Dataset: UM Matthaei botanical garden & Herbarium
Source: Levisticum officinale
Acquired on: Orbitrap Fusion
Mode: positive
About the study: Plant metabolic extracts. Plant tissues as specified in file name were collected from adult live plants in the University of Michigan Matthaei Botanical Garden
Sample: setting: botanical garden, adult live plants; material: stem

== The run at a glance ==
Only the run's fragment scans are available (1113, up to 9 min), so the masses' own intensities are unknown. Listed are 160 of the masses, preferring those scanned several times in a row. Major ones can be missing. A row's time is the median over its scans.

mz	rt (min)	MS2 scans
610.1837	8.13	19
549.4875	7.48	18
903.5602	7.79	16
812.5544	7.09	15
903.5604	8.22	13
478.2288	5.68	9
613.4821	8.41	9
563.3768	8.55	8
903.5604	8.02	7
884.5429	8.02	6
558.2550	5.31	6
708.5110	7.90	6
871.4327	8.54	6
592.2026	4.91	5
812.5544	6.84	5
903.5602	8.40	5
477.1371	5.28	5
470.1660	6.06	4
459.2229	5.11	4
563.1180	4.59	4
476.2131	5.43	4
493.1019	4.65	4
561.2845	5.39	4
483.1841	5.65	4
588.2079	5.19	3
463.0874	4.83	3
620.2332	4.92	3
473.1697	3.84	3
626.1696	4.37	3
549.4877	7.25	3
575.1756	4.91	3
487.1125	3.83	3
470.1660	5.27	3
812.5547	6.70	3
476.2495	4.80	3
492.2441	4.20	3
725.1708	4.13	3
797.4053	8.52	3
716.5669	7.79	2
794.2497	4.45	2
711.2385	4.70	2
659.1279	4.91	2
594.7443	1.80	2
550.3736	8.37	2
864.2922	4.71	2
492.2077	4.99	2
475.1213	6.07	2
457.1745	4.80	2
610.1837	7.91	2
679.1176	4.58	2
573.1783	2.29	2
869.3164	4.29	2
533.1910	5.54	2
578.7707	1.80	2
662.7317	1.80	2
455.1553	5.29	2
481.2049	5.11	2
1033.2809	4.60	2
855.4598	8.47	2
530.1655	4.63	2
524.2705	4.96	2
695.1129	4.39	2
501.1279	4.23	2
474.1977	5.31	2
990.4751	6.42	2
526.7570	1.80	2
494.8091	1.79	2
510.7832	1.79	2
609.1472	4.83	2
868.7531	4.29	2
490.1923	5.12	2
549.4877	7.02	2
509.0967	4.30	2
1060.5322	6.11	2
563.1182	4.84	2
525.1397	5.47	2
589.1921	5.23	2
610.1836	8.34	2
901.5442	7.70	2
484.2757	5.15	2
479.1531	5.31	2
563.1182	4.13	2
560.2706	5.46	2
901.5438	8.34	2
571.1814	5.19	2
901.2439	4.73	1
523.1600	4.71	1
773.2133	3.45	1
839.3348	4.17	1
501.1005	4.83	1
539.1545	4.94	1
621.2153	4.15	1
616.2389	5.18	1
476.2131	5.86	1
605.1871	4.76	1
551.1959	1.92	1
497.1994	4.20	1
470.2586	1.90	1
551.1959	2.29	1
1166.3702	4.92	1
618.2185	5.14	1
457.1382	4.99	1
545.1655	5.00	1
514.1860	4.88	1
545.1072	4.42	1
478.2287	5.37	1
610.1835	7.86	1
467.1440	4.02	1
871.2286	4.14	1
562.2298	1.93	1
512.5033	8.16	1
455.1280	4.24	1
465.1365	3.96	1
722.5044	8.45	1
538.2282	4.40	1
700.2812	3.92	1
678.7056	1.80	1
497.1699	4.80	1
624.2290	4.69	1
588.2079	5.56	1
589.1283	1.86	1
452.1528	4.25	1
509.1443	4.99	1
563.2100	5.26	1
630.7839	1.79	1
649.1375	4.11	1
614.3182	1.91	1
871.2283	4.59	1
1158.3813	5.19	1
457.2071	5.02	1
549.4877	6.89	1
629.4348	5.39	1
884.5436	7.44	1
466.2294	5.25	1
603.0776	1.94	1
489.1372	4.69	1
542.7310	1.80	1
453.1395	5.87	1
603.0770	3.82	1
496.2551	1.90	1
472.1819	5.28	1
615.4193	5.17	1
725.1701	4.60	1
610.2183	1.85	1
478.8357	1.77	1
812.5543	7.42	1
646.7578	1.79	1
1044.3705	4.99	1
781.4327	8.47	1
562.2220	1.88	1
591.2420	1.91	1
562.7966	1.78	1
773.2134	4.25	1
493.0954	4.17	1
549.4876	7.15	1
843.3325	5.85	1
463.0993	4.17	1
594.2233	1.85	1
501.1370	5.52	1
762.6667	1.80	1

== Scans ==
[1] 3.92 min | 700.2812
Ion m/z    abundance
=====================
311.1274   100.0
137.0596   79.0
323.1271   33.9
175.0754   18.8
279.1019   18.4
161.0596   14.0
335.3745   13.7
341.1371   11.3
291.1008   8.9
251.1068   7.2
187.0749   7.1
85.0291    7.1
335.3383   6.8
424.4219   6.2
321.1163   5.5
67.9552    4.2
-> Tentatively COc1cc(C2Oc3c(OC)cc(C=CCOC4OC(CO)C(O)C(O)C4O)cc3C2CO)ccc1OC1OC(CO)C(O)C(O)C1O or a related isomer (C32H42O16, [M+NH4]+). Class: 2-arylbenzofuran flavonoids.
Peaks:
85.0291 C4H5O2+
137.0596 C8H9O2+
161.0596 C10H9O2+
175.0754 C11H11O2+
187.0749 C12H11O2+
251.1068 C17H15O2+
279.1019 C18H15O3+
291.1008 C19H15O3+
311.1274 C19H19O4+
323.1271 C20H19O4+
341.1371 C20H21O5+

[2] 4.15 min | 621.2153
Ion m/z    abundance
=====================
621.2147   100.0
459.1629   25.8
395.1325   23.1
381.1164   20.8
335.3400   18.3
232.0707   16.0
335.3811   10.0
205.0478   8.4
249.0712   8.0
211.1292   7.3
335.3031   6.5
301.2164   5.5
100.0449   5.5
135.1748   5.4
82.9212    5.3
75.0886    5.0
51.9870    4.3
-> Tentatively COc1cc(C=CCO)cc(OC)c1OC(CO)C(O)c1cc(OC)c(OC2OC(CO)C(O)C(O)C2O)c(OC)c1 or a related isomer (C28H38O14, [M+Na]+).
Peaks:
205.0478 C9H10NaO4+
232.0707 C11H13NaO4+•
301.2164 C20H29O2+
459.1629 C22H28NaO9+
621.2147 precursor
Structure candidates for C28H38O14 [M+Na]+, most likely first:
44% COc1cc(C=CCO)cc(OC)c1OC(CO)C(O)c1cc(OC)c(OC2OC(CO)C(O)C(O)C2O)c(OC)c1
4% COc1cc(C(O)C(COC2OC(CO)C(O)C(O)C2O)Oc2c(OC)cc(CC=CO)cc2OC)cc(OC)c1O
4% COc1cc(OC(CO)C(O)c2cc(OC)c(OC3OC(CO)C(O)C(O)C3O)c(OC)c2)c(OC)cc1C=CCO
48% something else

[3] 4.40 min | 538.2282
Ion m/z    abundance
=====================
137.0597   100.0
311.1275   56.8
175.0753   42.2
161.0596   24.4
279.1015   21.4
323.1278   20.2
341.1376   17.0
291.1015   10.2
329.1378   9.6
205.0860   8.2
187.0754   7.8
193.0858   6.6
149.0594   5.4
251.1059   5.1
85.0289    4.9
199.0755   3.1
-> Tentatively COc1cc(C2Oc3c(OC)cc(C=CCO)cc3C2COC2OC(CO)C(O)C(O)C2O)ccc1O or a related isomer (C26H32O11, [M+NH4]+).
Peaks:
85.0289 C4H5O2+
137.0597 C8H9O2+
149.0594 C9H9O2+
161.0596 C10H9O2+
175.0753 C11H11O2+
187.0754 C12H11O2+
193.0858 C11H13O3+
205.0860 C12H13O3+
251.1059 C17H15O2+
279.1015 C18H15O3+
291.1015 C19H15O3+
311.1275 C19H19O4+
329.1378 C19H21O5+
341.1376 C20H21O5+

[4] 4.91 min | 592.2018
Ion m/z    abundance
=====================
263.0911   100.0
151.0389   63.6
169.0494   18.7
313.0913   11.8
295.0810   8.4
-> C28H34NO13+; most likely C28H30O13 as [M+NH4]+. No structure assigned. Class: Tannins.
Peaks:
151.0389 C8H7O3+
169.0494 C8H9O4+
263.0911 C14H15O5+
295.0810 C14H15O7+
313.0913 C14H17O8+
Structure candidates for C28H30O13 [M+NH4]+, most likely first:
13% COc1cc(C(=O)OCC2OC(OC(C)(C)C3Cc4cc5ccc(=O)oc5c(O)c4O3)C(O)C(O)C2O)ccc1O
87% something else

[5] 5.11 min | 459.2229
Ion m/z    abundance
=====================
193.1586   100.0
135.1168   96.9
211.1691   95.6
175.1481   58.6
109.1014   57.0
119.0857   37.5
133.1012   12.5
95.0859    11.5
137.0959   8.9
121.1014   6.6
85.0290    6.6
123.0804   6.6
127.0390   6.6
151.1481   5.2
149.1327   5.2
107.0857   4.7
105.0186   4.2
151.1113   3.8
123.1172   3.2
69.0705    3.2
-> Tentatively CC1=CC(=O)CC(C)(C)C1CCC(C)OC1OC(COC(=O)CC(=O)O)C(O)C(O)C1O or a related isomer (C22H34O10, [M+H]+). Class: Fatty Acyls.
Peaks:
85.0290 C4H5O2+
95.0859 C7H11+
105.0186 C3H5O4+
107.0857 C8H11+
109.1014 C8H13+
119.0857 C9H11+
121.1014 C9H13+
123.0804 C8H11O+
127.0390 C6H7O3+
133.1012 C10H13+
135.1168 C10H15+
137.0959 C9H13O+
149.1327 C11H17+
151.1481 C11H19+
175.1481 C13H19+
193.1586 C13H21O+
211.1691 C13H23O2+

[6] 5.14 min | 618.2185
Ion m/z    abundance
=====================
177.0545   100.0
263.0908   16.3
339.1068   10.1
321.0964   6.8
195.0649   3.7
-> Tentatively COc1cc(C=CC(=O)OCC2OC(OC(C)(C)C3Cc4cc5ccc(=O)oc5c(O)c4O3)C(O)C(O)C2O)ccc1O or a related isomer (C30H32O13, [M+NH4]+).
Peaks:
177.0545 C10H9O3+
263.0908 C14H15O5+
321.0964 C16H17O7+
339.1068 C16H19O8+
Structure candidates for C30H32O13 [M+NH4]+, most likely first:
13% COc1cc(C=CC(=O)OCC2OC(OC(C)(C)C3Cc4cc5ccc(=O)oc5c(O)c4O3)C(O)C(O)C2O)ccc1O
87% something else

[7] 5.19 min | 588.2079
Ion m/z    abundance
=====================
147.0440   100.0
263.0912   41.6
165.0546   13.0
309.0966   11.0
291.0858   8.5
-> Tentatively Apiumoside, CC(C)(OC1OC(COC(=O)C=Cc2ccc(O)cc2)C(O)C(O)C1O)C1Cc2cc3ccc(=O)oc3c(O)c2O1 or a related isomer (C29H30O12, [M+NH4]+).
Peaks:
147.0440 C9H7O2+
165.0546 C9H9O3+
263.0912 C14H15O5+
291.0858 C15H15O6+
309.0966 C15H17O7+
Structure candidates for C29H30O12 [M+NH4]+, most likely first:
22% Apiumoside, CC(C)(OC1OC(COC(=O)C=Cc2ccc(O)cc2)C(O)C(O)C1O)C1Cc2cc3ccc(=O)oc3c(O)c2O1
78% something else

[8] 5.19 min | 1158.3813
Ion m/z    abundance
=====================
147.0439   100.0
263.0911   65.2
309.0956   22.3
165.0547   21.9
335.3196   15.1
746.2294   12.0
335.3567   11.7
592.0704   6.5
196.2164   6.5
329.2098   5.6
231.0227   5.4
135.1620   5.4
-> Elutes with scan 7, and the two masses fit one molecule, C29H30O12, as [M+NH4]+ there and [2M+NH4]+ here. Tentatively Apiumoside, CC(C)(OC1OC(COC(=O)C=Cc2ccc(O)cc2)C(O)C(O)C1O)C1Cc2cc3ccc(=O)oc3c(O)c2O1 or a related isomer (C29H30O12, [2M+NH4]+). Another ion of the same compound would help confirm this.
Peaks:
147.0439 C9H7O2+
165.0547 C9H9O3+
263.0911 C14H15O5+
309.0956 C15H17O7+
329.2098 C21H29O3+
746.2294 C35H40NO17+

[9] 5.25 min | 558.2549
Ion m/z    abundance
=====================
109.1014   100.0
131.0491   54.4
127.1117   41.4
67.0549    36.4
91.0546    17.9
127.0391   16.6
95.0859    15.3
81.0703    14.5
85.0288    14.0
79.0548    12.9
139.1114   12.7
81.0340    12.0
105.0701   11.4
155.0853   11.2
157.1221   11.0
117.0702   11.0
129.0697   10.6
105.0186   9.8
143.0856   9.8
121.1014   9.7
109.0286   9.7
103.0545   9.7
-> C26H40NO12+; most likely C26H36O12 as [M+NH4]+. No structure assigned.
Peaks:
67.0549 C5H7+
79.0548 C6H7+
81.0340 C5H5O+
81.0703 C6H9+
85.0288 C4H5O2+
91.0546 C7H7+
95.0859 C7H11+
103.0545 C8H7+
105.0186 C3H5O4+
105.0701 C8H9+
109.0286 C6H5O2+
109.1014 C8H13+
117.0702 C9H9+
121.1014 C9H13+
127.0391 C6H7O3+
127.1117 C8H15O+
129.0697 C10H9+
131.0491 C9H7O+
139.1114 C9H15O+
143.0856 C11H11+
155.0853 C12H11+
157.1221 C9H17O2+

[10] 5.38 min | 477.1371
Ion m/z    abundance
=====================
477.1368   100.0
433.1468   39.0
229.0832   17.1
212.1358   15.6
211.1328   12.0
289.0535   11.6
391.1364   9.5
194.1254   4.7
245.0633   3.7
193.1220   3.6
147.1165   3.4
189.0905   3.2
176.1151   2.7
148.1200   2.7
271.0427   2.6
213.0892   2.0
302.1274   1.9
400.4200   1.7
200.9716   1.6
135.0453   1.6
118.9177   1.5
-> C21H26NaO11+; most likely C21H26O11 as [M+Na]+. No structure assigned.
Peaks:
147.1165 C11H15+
189.0905 C12H13O2+
193.1220 C12H17O2+
211.1328 C12H19O3+
213.0892 C12H14NaO2+
229.0832 C12H14NaO3+
245.0633 C8H14NaO7+
271.0427 C9H12NaO8+
289.0535 C9H14NaO9+
391.1364 C18H24NaO8+ (loss of C3H2O3)
433.1468 C20H26NaO9+ (loss of CO2)
477.1368 precursor

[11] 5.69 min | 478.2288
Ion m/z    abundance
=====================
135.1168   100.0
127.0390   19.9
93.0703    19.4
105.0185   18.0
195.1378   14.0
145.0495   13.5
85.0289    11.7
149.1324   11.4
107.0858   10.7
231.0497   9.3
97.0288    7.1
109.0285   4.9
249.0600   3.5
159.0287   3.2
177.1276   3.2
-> C21H36NO11+; most likely C21H32O11 as [M+NH4]+. No structure assigned.
Peaks:
85.0289 C4H5O2+
93.0703 C7H9+
97.0288 C5H5O2+
105.0185 C3H5O4+
107.0858 C8H11+
109.0285 C6H5O2+
127.0390 C6H7O3+
135.1168 C10H15+
145.0495 C6H9O4+
149.1324 C11H17+
195.1378 C12H19O2+
231.0497 C9H11O7+

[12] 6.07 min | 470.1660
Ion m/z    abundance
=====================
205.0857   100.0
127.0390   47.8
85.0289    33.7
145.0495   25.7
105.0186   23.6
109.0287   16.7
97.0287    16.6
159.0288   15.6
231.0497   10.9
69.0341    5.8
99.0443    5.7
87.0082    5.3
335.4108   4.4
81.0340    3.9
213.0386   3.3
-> C21H28NO11+; most likely C21H24O11 as [M+NH4]+. No structure assigned.
Peaks:
69.0341 C4H5O+
85.0289 C4H5O2+
87.0082 C3H3O3+
97.0287 C5H5O2+
99.0443 C5H7O2+
105.0186 C3H5O4+
109.0287 C6H5O2+
127.0390 C6H7O3+
145.0495 C6H9O4+
159.0288 C6H7O5+
205.0857 C12H13O3+
231.0497 C9H11O7+
Structure candidates for C21H24O11 [M+NH4]+, most likely first:
34% 7-Hydroxybutylidenephthalide 7-(6-malonylglucoside), CCCC=C1OC(=O)c2c(OC3OC(COC(=O)CC(=O)O)C(O)C(O)C3O)cccc21
66% something else

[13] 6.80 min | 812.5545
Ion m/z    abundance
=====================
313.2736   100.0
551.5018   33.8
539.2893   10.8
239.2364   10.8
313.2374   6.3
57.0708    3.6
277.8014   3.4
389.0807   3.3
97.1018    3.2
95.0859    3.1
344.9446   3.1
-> Lipid: SQDG 16:0_16:0 (C41H78O12S, [M+NH4]+).
Peaks:
239.2364 C16H31O+
313.2374 C18H33O4+
313.2736 C19H37O3+
539.2893 C25H47O10S+
551.5018 C35H67O4+

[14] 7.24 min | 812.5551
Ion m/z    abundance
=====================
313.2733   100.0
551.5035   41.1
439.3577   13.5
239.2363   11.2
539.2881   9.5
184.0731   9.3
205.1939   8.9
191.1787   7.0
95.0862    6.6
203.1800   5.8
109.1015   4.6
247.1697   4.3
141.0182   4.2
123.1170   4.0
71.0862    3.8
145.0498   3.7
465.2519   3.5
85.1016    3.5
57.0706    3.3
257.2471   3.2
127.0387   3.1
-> sulfoquinovosyldiacylglycerol; SQDG 16:0_16:0; C41H78O12S; [M+NH4]+.
Peaks:
95.0862 C7H11+
109.1015 C8H13+
141.0182 C6H5O4+
191.1787 C14H23+
203.1800 C15H23+
239.2363 C16H31O+
247.1697 C16H23O2+
313.2733 C19H37O3+
439.3577 C30H47O2+
539.2881 C25H47O10S+
551.5035 C35H67O4+

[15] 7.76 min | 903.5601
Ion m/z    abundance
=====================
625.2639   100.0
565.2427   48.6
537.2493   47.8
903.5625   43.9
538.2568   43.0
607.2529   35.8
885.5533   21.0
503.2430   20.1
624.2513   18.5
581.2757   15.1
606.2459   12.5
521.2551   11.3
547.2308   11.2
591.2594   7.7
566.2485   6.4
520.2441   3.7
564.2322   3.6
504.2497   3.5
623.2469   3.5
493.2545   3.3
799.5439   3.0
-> Tentatively C=Cc1c(C)c2cc3nc(c4c5nc(cc6[nH]c(cc1[nH]2)c(C)c6CC)C(C)=C5C(=O)OC4(O)C(=O)OC)C(CCC(=O)OCC=C(C)CCCC(C)CCCC(C)CCCC(C)C)C3C or a related isomer (C55H74N4O7, [M+H]+). Class: Tetrapyrroles and derivatives.
Peaks:
537.2493 C32H33N4O4+
547.2308 C30H33N3O7+•
565.2427 C33H33N4O5+
581.2757 C34H37N4O5+
591.2594 C35H35N4O5+
606.2459 C35H34N4O6+•
607.2529 C35H35N4O6+
625.2639 C35H37N4O7+
885.5533 C55H73N4O6+ (loss of H2O)
903.5625 precursor

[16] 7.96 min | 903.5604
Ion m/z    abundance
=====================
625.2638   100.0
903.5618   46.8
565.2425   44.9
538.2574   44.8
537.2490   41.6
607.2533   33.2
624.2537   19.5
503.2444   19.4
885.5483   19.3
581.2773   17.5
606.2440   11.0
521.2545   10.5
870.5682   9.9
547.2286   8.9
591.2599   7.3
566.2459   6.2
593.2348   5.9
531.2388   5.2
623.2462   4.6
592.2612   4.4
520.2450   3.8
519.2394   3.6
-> Tentatively C=Cc1c(C)c2cc3nc(c4c5nc(cc6[nH]c(cc1[nH]2)c(C)c6CC)C(C)=C5C(=O)OC4(O)C(=O)OC)C(CCC(=O)OCC=C(C)CCCC(C)CCCC(C)CCCC(C)C)C3C or a related isomer (C55H74N4O7, [M+H]+). Class: Tetrapyrroles and derivatives.
Peaks:
537.2490 C32H33N4O4+
565.2425 C33H33N4O5+
581.2773 C34H37N4O5+
591.2599 C35H35N4O5+
607.2533 C35H35N4O6+
625.2638 C35H37N4O7+
903.5618 precursor

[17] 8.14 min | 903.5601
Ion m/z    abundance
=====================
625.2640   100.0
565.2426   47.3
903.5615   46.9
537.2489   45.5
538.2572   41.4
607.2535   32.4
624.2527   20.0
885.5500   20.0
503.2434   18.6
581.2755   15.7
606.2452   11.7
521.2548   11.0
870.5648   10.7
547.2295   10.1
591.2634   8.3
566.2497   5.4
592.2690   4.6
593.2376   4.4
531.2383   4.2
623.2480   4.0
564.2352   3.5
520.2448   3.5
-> Tentatively C=Cc1c(C)c2cc3nc(c4c5nc(cc6[nH]c(cc1[nH]2)c(C)c6CC)C(C)=C5C(=O)OC4(O)C(=O)OC)C(CCC(=O)OCC=C(C)CCCC(C)CCCC(C)CCCC(C)C)C3C or a related isomer (C55H74N4O7, [M+H]+). Class: Tetrapyrroles and derivatives.
Peaks:
537.2489 C32H33N4O4+
547.2295 C30H33N3O7+•
565.2426 C33H33N4O5+
581.2755 C34H37N4O5+
591.2634 C35H35N4O5+
592.2690 C37H38NO6+
593.2376 C34H33N4O6+
606.2452 C35H34N4O6+•
607.2535 C35H35N4O6+
625.2640 C35H37N4O7+
885.5500 C55H73N4O6+ (loss of H2O)
903.5615 precursor

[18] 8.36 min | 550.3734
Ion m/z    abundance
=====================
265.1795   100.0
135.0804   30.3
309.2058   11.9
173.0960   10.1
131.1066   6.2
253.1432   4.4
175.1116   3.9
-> [M+NH4]+ of C31H48O7; best candidate, uncertain: CCCCOCCOCC(O)COc1ccc(C(C)(C)c2ccc(OCC(O)COCCCC)cc2)cc1. Class: Benzene and substituted derivatives.
Peaks:
131.1066 C7H15O2+
135.0804 C9H11O+
173.0960 C12H13O+
253.1432 C14H21O4+
265.1795 C16H25O3+
309.2058 C18H29O4+
Structure candidates for C31H48O7 [M+NH4]+, most likely first:
65% CCCCOCCOCC(O)COc1ccc(C(C)(C)c2ccc(OCC(O)COCCCC)cc2)cc1
3% CC(C)COCCOCC(O)COc1ccc(C(C)(C)c2ccc(OCC(O)COCC(C)C)cc2)cc1 (in silico)
32% something else

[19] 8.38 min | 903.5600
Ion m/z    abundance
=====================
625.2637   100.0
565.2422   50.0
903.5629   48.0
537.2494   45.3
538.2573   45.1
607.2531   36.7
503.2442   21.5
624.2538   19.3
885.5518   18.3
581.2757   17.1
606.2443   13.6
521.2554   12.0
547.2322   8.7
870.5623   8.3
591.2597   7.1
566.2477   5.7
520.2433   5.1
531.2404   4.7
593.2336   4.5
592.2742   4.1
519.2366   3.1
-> Tentatively C=Cc1c(C)c2cc3nc(c4c5nc(cc6[nH]c(cc1[nH]2)c(C)c6CC)C(C)=C5C(=O)OC4(O)C(=O)OC)C(CCC(=O)OCC=C(C)CCCC(C)CCCC(C)CCCC(C)C)C3C or a related isomer (C55H74N4O7, [M+H]+). Class: Tetrapyrroles and derivatives.
Peaks:
520.2433 C29H34N3O6+
537.2494 C32H33N4O4+
565.2422 C33H33N4O5+
581.2757 C34H37N4O5+
591.2597 C35H35N4O5+
607.2531 C35H35N4O6+
625.2637 C35H37N4O7+
885.5518 C55H73N4O6+ (loss of H2O)
903.5629 precursor

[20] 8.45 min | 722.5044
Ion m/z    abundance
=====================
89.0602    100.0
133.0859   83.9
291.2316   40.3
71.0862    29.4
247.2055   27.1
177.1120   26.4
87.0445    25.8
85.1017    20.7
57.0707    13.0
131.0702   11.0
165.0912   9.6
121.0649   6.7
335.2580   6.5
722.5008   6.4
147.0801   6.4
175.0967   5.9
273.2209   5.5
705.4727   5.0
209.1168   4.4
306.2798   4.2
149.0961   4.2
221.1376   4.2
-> Tentatively CCCCCCCCCc1ccc(OCCOCCOCCOCCOCCOCCOCCOCCOCCOCCOCCO)cc1 or a related isomer (C37H68O12, [M+NH4]+). Class: Phenol ethers.
Peaks:
57.0707 C4H9+
71.0862 C5H11+
85.1017 C6H13+
87.0445 C4H7O2+
89.0602 C4H9O2+
121.0649 C8H9O+
131.0702 C6H11O3+
133.0859 C6H13O3+
147.0801 C10H11O+
149.0961 C10H13O+
165.0912 C10H13O2+
175.0967 C8H15O4+
177.1120 C8H17O4+
209.1168 C12H17O3+
221.1376 C10H21O5+
247.2055 C17H27O+
273.2209 C19H29O+
291.2316 C19H31O2+
306.2798 C20H36NO+
335.2580 C21H35O3+
722.5008 precursor
Structure candidates for C37H68O12 [M+NH4]+, most likely first:
37% CCCCCCCCCc1ccc(OCCOCCOCCOCCOCCOCCOCCOCCOCCOCCOCCO)cc1
11% CCCCCCC(C)(C)c1ccc(OCCOCCOCCOCCOCCOCCOCCOCCOCCOCCOCCO)cc1
6% CCC(C)CCC(CC)c1ccc(OCCOCCOCCOCCOCCOCCOCCOCCOCCOCCOCCO)cc1
46% something else

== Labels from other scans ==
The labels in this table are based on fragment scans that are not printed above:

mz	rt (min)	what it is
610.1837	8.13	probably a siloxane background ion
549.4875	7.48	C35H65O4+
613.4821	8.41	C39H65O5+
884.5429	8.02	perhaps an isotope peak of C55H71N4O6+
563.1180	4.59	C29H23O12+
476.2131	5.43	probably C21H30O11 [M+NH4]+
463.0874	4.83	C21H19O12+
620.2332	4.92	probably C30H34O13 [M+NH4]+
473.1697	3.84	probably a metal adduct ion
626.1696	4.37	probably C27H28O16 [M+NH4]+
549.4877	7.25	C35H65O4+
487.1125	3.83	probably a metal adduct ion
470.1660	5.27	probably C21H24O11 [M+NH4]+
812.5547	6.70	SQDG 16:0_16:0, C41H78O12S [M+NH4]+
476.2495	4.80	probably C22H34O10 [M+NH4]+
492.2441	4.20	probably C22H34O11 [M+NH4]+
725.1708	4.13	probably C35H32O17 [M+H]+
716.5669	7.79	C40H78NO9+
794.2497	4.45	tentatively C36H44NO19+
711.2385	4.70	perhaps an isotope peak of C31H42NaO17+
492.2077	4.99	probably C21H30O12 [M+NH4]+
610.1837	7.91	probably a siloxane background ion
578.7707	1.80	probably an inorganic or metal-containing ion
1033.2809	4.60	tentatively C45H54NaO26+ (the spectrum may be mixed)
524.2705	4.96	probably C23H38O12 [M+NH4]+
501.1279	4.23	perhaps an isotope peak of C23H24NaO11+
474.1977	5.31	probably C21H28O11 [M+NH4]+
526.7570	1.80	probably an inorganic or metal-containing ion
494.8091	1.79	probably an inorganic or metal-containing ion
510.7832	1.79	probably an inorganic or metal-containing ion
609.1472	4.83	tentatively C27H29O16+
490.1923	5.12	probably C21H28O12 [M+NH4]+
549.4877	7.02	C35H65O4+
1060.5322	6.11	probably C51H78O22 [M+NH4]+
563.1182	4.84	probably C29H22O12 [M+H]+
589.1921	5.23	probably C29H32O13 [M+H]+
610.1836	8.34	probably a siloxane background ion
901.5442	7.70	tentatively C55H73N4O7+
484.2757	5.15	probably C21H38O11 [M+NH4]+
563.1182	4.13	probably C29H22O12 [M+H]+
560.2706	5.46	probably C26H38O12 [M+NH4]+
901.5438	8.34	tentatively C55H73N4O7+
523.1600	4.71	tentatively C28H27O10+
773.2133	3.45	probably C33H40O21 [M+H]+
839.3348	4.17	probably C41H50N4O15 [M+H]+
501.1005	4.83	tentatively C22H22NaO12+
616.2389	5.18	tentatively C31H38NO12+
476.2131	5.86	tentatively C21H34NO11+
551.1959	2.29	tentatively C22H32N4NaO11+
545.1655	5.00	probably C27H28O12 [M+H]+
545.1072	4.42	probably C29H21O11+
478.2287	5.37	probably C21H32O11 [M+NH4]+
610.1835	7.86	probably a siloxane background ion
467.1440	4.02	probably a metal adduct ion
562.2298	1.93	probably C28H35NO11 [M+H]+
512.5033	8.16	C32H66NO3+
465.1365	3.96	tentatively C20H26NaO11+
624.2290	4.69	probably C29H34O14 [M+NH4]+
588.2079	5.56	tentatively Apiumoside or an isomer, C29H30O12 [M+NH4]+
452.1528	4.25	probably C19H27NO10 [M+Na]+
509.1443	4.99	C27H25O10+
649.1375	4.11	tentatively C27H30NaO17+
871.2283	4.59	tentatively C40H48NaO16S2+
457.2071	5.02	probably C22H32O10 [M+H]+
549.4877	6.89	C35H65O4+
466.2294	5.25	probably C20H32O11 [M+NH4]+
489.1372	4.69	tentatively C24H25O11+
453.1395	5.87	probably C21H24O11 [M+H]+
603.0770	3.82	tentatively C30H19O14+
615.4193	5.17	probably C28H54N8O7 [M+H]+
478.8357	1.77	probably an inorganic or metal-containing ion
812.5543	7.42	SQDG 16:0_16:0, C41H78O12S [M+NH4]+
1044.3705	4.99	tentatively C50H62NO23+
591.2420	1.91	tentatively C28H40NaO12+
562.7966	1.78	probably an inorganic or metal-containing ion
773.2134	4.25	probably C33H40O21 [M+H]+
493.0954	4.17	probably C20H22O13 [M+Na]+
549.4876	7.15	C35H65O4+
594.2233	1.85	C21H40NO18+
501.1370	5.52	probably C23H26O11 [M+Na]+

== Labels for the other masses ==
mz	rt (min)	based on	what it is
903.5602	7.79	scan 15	tentatively C=Cc1c(C)c2cc3nc(c4c5nc(cc6[nH]c(cc1[nH]2)c(C)c6CC)C(C)=C5C(=O)OC4(O)C(=O)OC)C(CCC(=O)OCC=C(C)CCCC(C)CCCC(C)CCCC(C)C)C3C or an isomer, C55H74N4O7 [M+H]+
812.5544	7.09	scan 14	SQDG 16:0_16:0, C41H78O12S [M+NH4]+
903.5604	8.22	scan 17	tentatively C=Cc1c(C)c2cc3nc(c4c5nc(cc6[nH]c(cc1[nH]2)c(C)c6CC)C(C)=C5C(=O)OC4(O)C(=O)OC)C(CCC(=O)OCC=C(C)CCCC(C)CCCC(C)CCCC(C)C)C3C or an isomer, C55H74N4O7 [M+H]+
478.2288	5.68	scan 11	probably C21H32O11 [M+NH4]+
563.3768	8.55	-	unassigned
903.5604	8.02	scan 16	tentatively C=Cc1c(C)c2cc3nc(c4c5nc(cc6[nH]c(cc1[nH]2)c(C)c6CC)C(C)=C5C(=O)OC4(O)C(=O)OC)C(CCC(=O)OCC=C(C)CCCC(C)CCCC(C)CCCC(C)C)C3C or an isomer, C55H74N4O7 [M+H]+
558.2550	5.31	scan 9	probably C26H36O12 [M+NH4]+
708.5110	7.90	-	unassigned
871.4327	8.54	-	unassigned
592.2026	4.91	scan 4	probably C28H30O13 [M+NH4]+
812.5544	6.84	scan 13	SQDG 16:0_16:0, C41H78O12S [M+NH4]+
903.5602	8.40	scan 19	tentatively C=Cc1c(C)c2cc3nc(c4c5nc(cc6[nH]c(cc1[nH]2)c(C)c6CC)C(C)=C5C(=O)OC4(O)C(=O)OC)C(CCC(=O)OCC=C(C)CCCC(C)CCCC(C)CCCC(C)C)C3C or an isomer, C55H74N4O7 [M+H]+
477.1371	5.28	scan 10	probably C21H26O11 [M+Na]+
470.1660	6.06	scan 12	probably C21H24O11 [M+NH4]+
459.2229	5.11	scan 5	tentatively CC1=CC(=O)CC(C)(C)C1CCC(C)OC1OC(COC(=O)CC(=O)O)C(O)C(O)C1O or an isomer, C22H34O10 [M+H]+
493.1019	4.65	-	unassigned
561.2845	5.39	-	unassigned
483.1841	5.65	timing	probably [M+Na]+ of the molecule that gives 478.2288 (C21H32O11)
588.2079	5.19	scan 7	tentatively Apiumoside or an isomer, C29H30O12 [M+NH4]+
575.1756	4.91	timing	probably [M+H]+ of the molecule that gives 592.2026 (C28H30O13)
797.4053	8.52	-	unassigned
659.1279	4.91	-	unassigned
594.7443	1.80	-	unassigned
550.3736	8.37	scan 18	tentatively CCCCOCCOCC(O)COc1ccc(C(C)(C)c2ccc(OCC(O)COCCCC)cc2)cc1, C31H48O7 [M+NH4]+, usually a lab contaminant
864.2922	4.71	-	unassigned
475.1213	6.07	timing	probably [M+Na]+ of the molecule that gives 470.1660 (C21H24O11)
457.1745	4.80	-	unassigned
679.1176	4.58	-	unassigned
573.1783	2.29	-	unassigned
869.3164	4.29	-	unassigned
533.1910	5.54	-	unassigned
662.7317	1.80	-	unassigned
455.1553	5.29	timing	probably [M+H]+ of the molecule that gives 477.1371 (C21H26O11)
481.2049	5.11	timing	probably [M+Na]+ of the molecule that gives 459.2229 (C22H34O10)
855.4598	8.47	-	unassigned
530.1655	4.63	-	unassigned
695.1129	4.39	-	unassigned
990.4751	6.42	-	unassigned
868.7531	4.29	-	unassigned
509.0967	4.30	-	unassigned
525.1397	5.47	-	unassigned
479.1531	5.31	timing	probably [M+Na]+ of the molecule that gives 474.1977 (C21H28O11)
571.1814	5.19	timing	probably [M+H]+ of the molecule that gives 588.2079 (tentatively Apiumoside or an isomer)
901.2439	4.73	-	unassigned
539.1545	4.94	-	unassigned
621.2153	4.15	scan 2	tentatively COc1cc(C=CCO)cc(OC)c1OC(CO)C(O)c1cc(OC)c(OC2OC(CO)C(O)C(O)C2O)c(OC)c1 or an isomer, C28H38O14 [M+Na]+
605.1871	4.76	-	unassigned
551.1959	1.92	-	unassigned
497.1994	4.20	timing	probably [M+Na]+ of the molecule that gives 492.2441 (C22H34O11)
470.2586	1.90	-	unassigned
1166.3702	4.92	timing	probably [2M+NH4]+ of the molecule that gives 592.2026 (C28H30O13)
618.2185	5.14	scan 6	tentatively COc1cc(C=CC(=O)OCC2OC(OC(C)(C)C3Cc4cc5ccc(=O)oc5c(O)c4O3)C(O)C(O)C2O)ccc1O or an isomer, C30H32O13 [M+NH4]+
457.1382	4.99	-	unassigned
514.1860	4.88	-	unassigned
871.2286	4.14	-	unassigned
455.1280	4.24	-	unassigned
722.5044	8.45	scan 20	tentatively CCCCCCCCCc1ccc(OCCOCCOCCOCCOCCOCCOCCOCCOCCOCCOCCO)cc1 or an isomer, C37H68O12 [M+NH4]+, usually a lab contaminant
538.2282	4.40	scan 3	tentatively COc1cc(C2Oc3c(OC)cc(C=CCO)cc3C2COC2OC(CO)C(O)C(O)C2O)ccc1O or an isomer, C26H32O11 [M+NH4]+
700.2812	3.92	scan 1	tentatively COc1cc(C2Oc3c(OC)cc(C=CCOC4OC(CO)C(O)C(O)C4O)cc3C2CO)ccc1OC1OC(CO)C(O)C(O)C1O or an isomer, C32H42O16 [M+NH4]+
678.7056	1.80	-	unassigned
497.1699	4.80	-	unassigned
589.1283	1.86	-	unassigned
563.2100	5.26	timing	probably [M+Na]+ of the molecule that gives 558.2550 (C26H36O12)
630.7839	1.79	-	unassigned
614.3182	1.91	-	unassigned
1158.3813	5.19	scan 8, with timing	probably [2M+NH4]+ of the molecule that gives 588.2079 (tentatively Apiumoside or an isomer)
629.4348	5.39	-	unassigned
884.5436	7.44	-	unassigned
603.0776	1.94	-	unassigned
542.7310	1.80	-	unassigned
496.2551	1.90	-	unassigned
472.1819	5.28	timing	probably [M+NH4]+ of the molecule that gives 477.1371 (C21H26O11)
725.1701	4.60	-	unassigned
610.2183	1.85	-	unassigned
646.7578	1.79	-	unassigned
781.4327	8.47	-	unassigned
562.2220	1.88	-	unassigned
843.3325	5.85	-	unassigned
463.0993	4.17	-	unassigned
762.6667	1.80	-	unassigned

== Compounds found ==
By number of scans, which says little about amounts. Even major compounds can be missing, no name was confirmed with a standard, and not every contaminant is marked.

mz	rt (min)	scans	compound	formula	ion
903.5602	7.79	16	tentatively C=Cc1c(C)c2cc3nc(c4c5nc(cc6[nH]c(cc1[nH]2)c(C)c6CC)C(C)=C5C(=O)OC4(O)C(=O)OC)C(CCC(=O)OCC=C(C)CCCC(C)CCCC(C)CCCC(C)C)C3C or an isomer	C55H74N4O7	[M+H]+
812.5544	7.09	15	SQDG 16:0_16:0	C41H78O12S	[M+NH4]+
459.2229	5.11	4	tentatively CC1=CC(=O)CC(C)(C)C1CCC(C)OC1OC(COC(=O)CC(=O)O)C(O)C(O)C1O or an isomer	C22H34O10	[M+H]+
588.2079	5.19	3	tentatively Apiumoside or an isomer	C29H30O12	[M+NH4]+
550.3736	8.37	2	tentatively CCCCOCCOCC(O)COc1ccc(C(C)(C)c2ccc(OCC(O)COCCCC)cc2)cc1, usually a lab contaminant	C31H48O7	[M+NH4]+
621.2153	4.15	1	tentatively COc1cc(C=CCO)cc(OC)c1OC(CO)C(O)c1cc(OC)c(OC2OC(CO)C(O)C(O)C2O)c(OC)c1 or an isomer	C28H38O14	[M+Na]+
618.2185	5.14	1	tentatively COc1cc(C=CC(=O)OCC2OC(OC(C)(C)C3Cc4cc5ccc(=O)oc5c(O)c4O3)C(O)C(O)C2O)ccc1O or an isomer	C30H32O13	[M+NH4]+
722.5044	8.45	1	tentatively CCCCCCCCCc1ccc(OCCOCCOCCOCCOCCOCCOCCOCCOCCOCCOCCO)cc1 or an isomer, usually a lab contaminant	C37H68O12	[M+NH4]+
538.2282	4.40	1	tentatively COc1cc(C2Oc3c(OC)cc(C=CCO)cc3C2COC2OC(CO)C(O)C(O)C2O)ccc1O or an isomer	C26H32O11	[M+NH4]+
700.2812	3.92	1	tentatively COc1cc(C2Oc3c(OC)cc(C=CCOC4OC(CO)C(O)C(O)C4O)cc3C2CO)ccc1OC1OC(CO)C(O)C(O)C1O or an isomer	C32H42O16	[M+NH4]+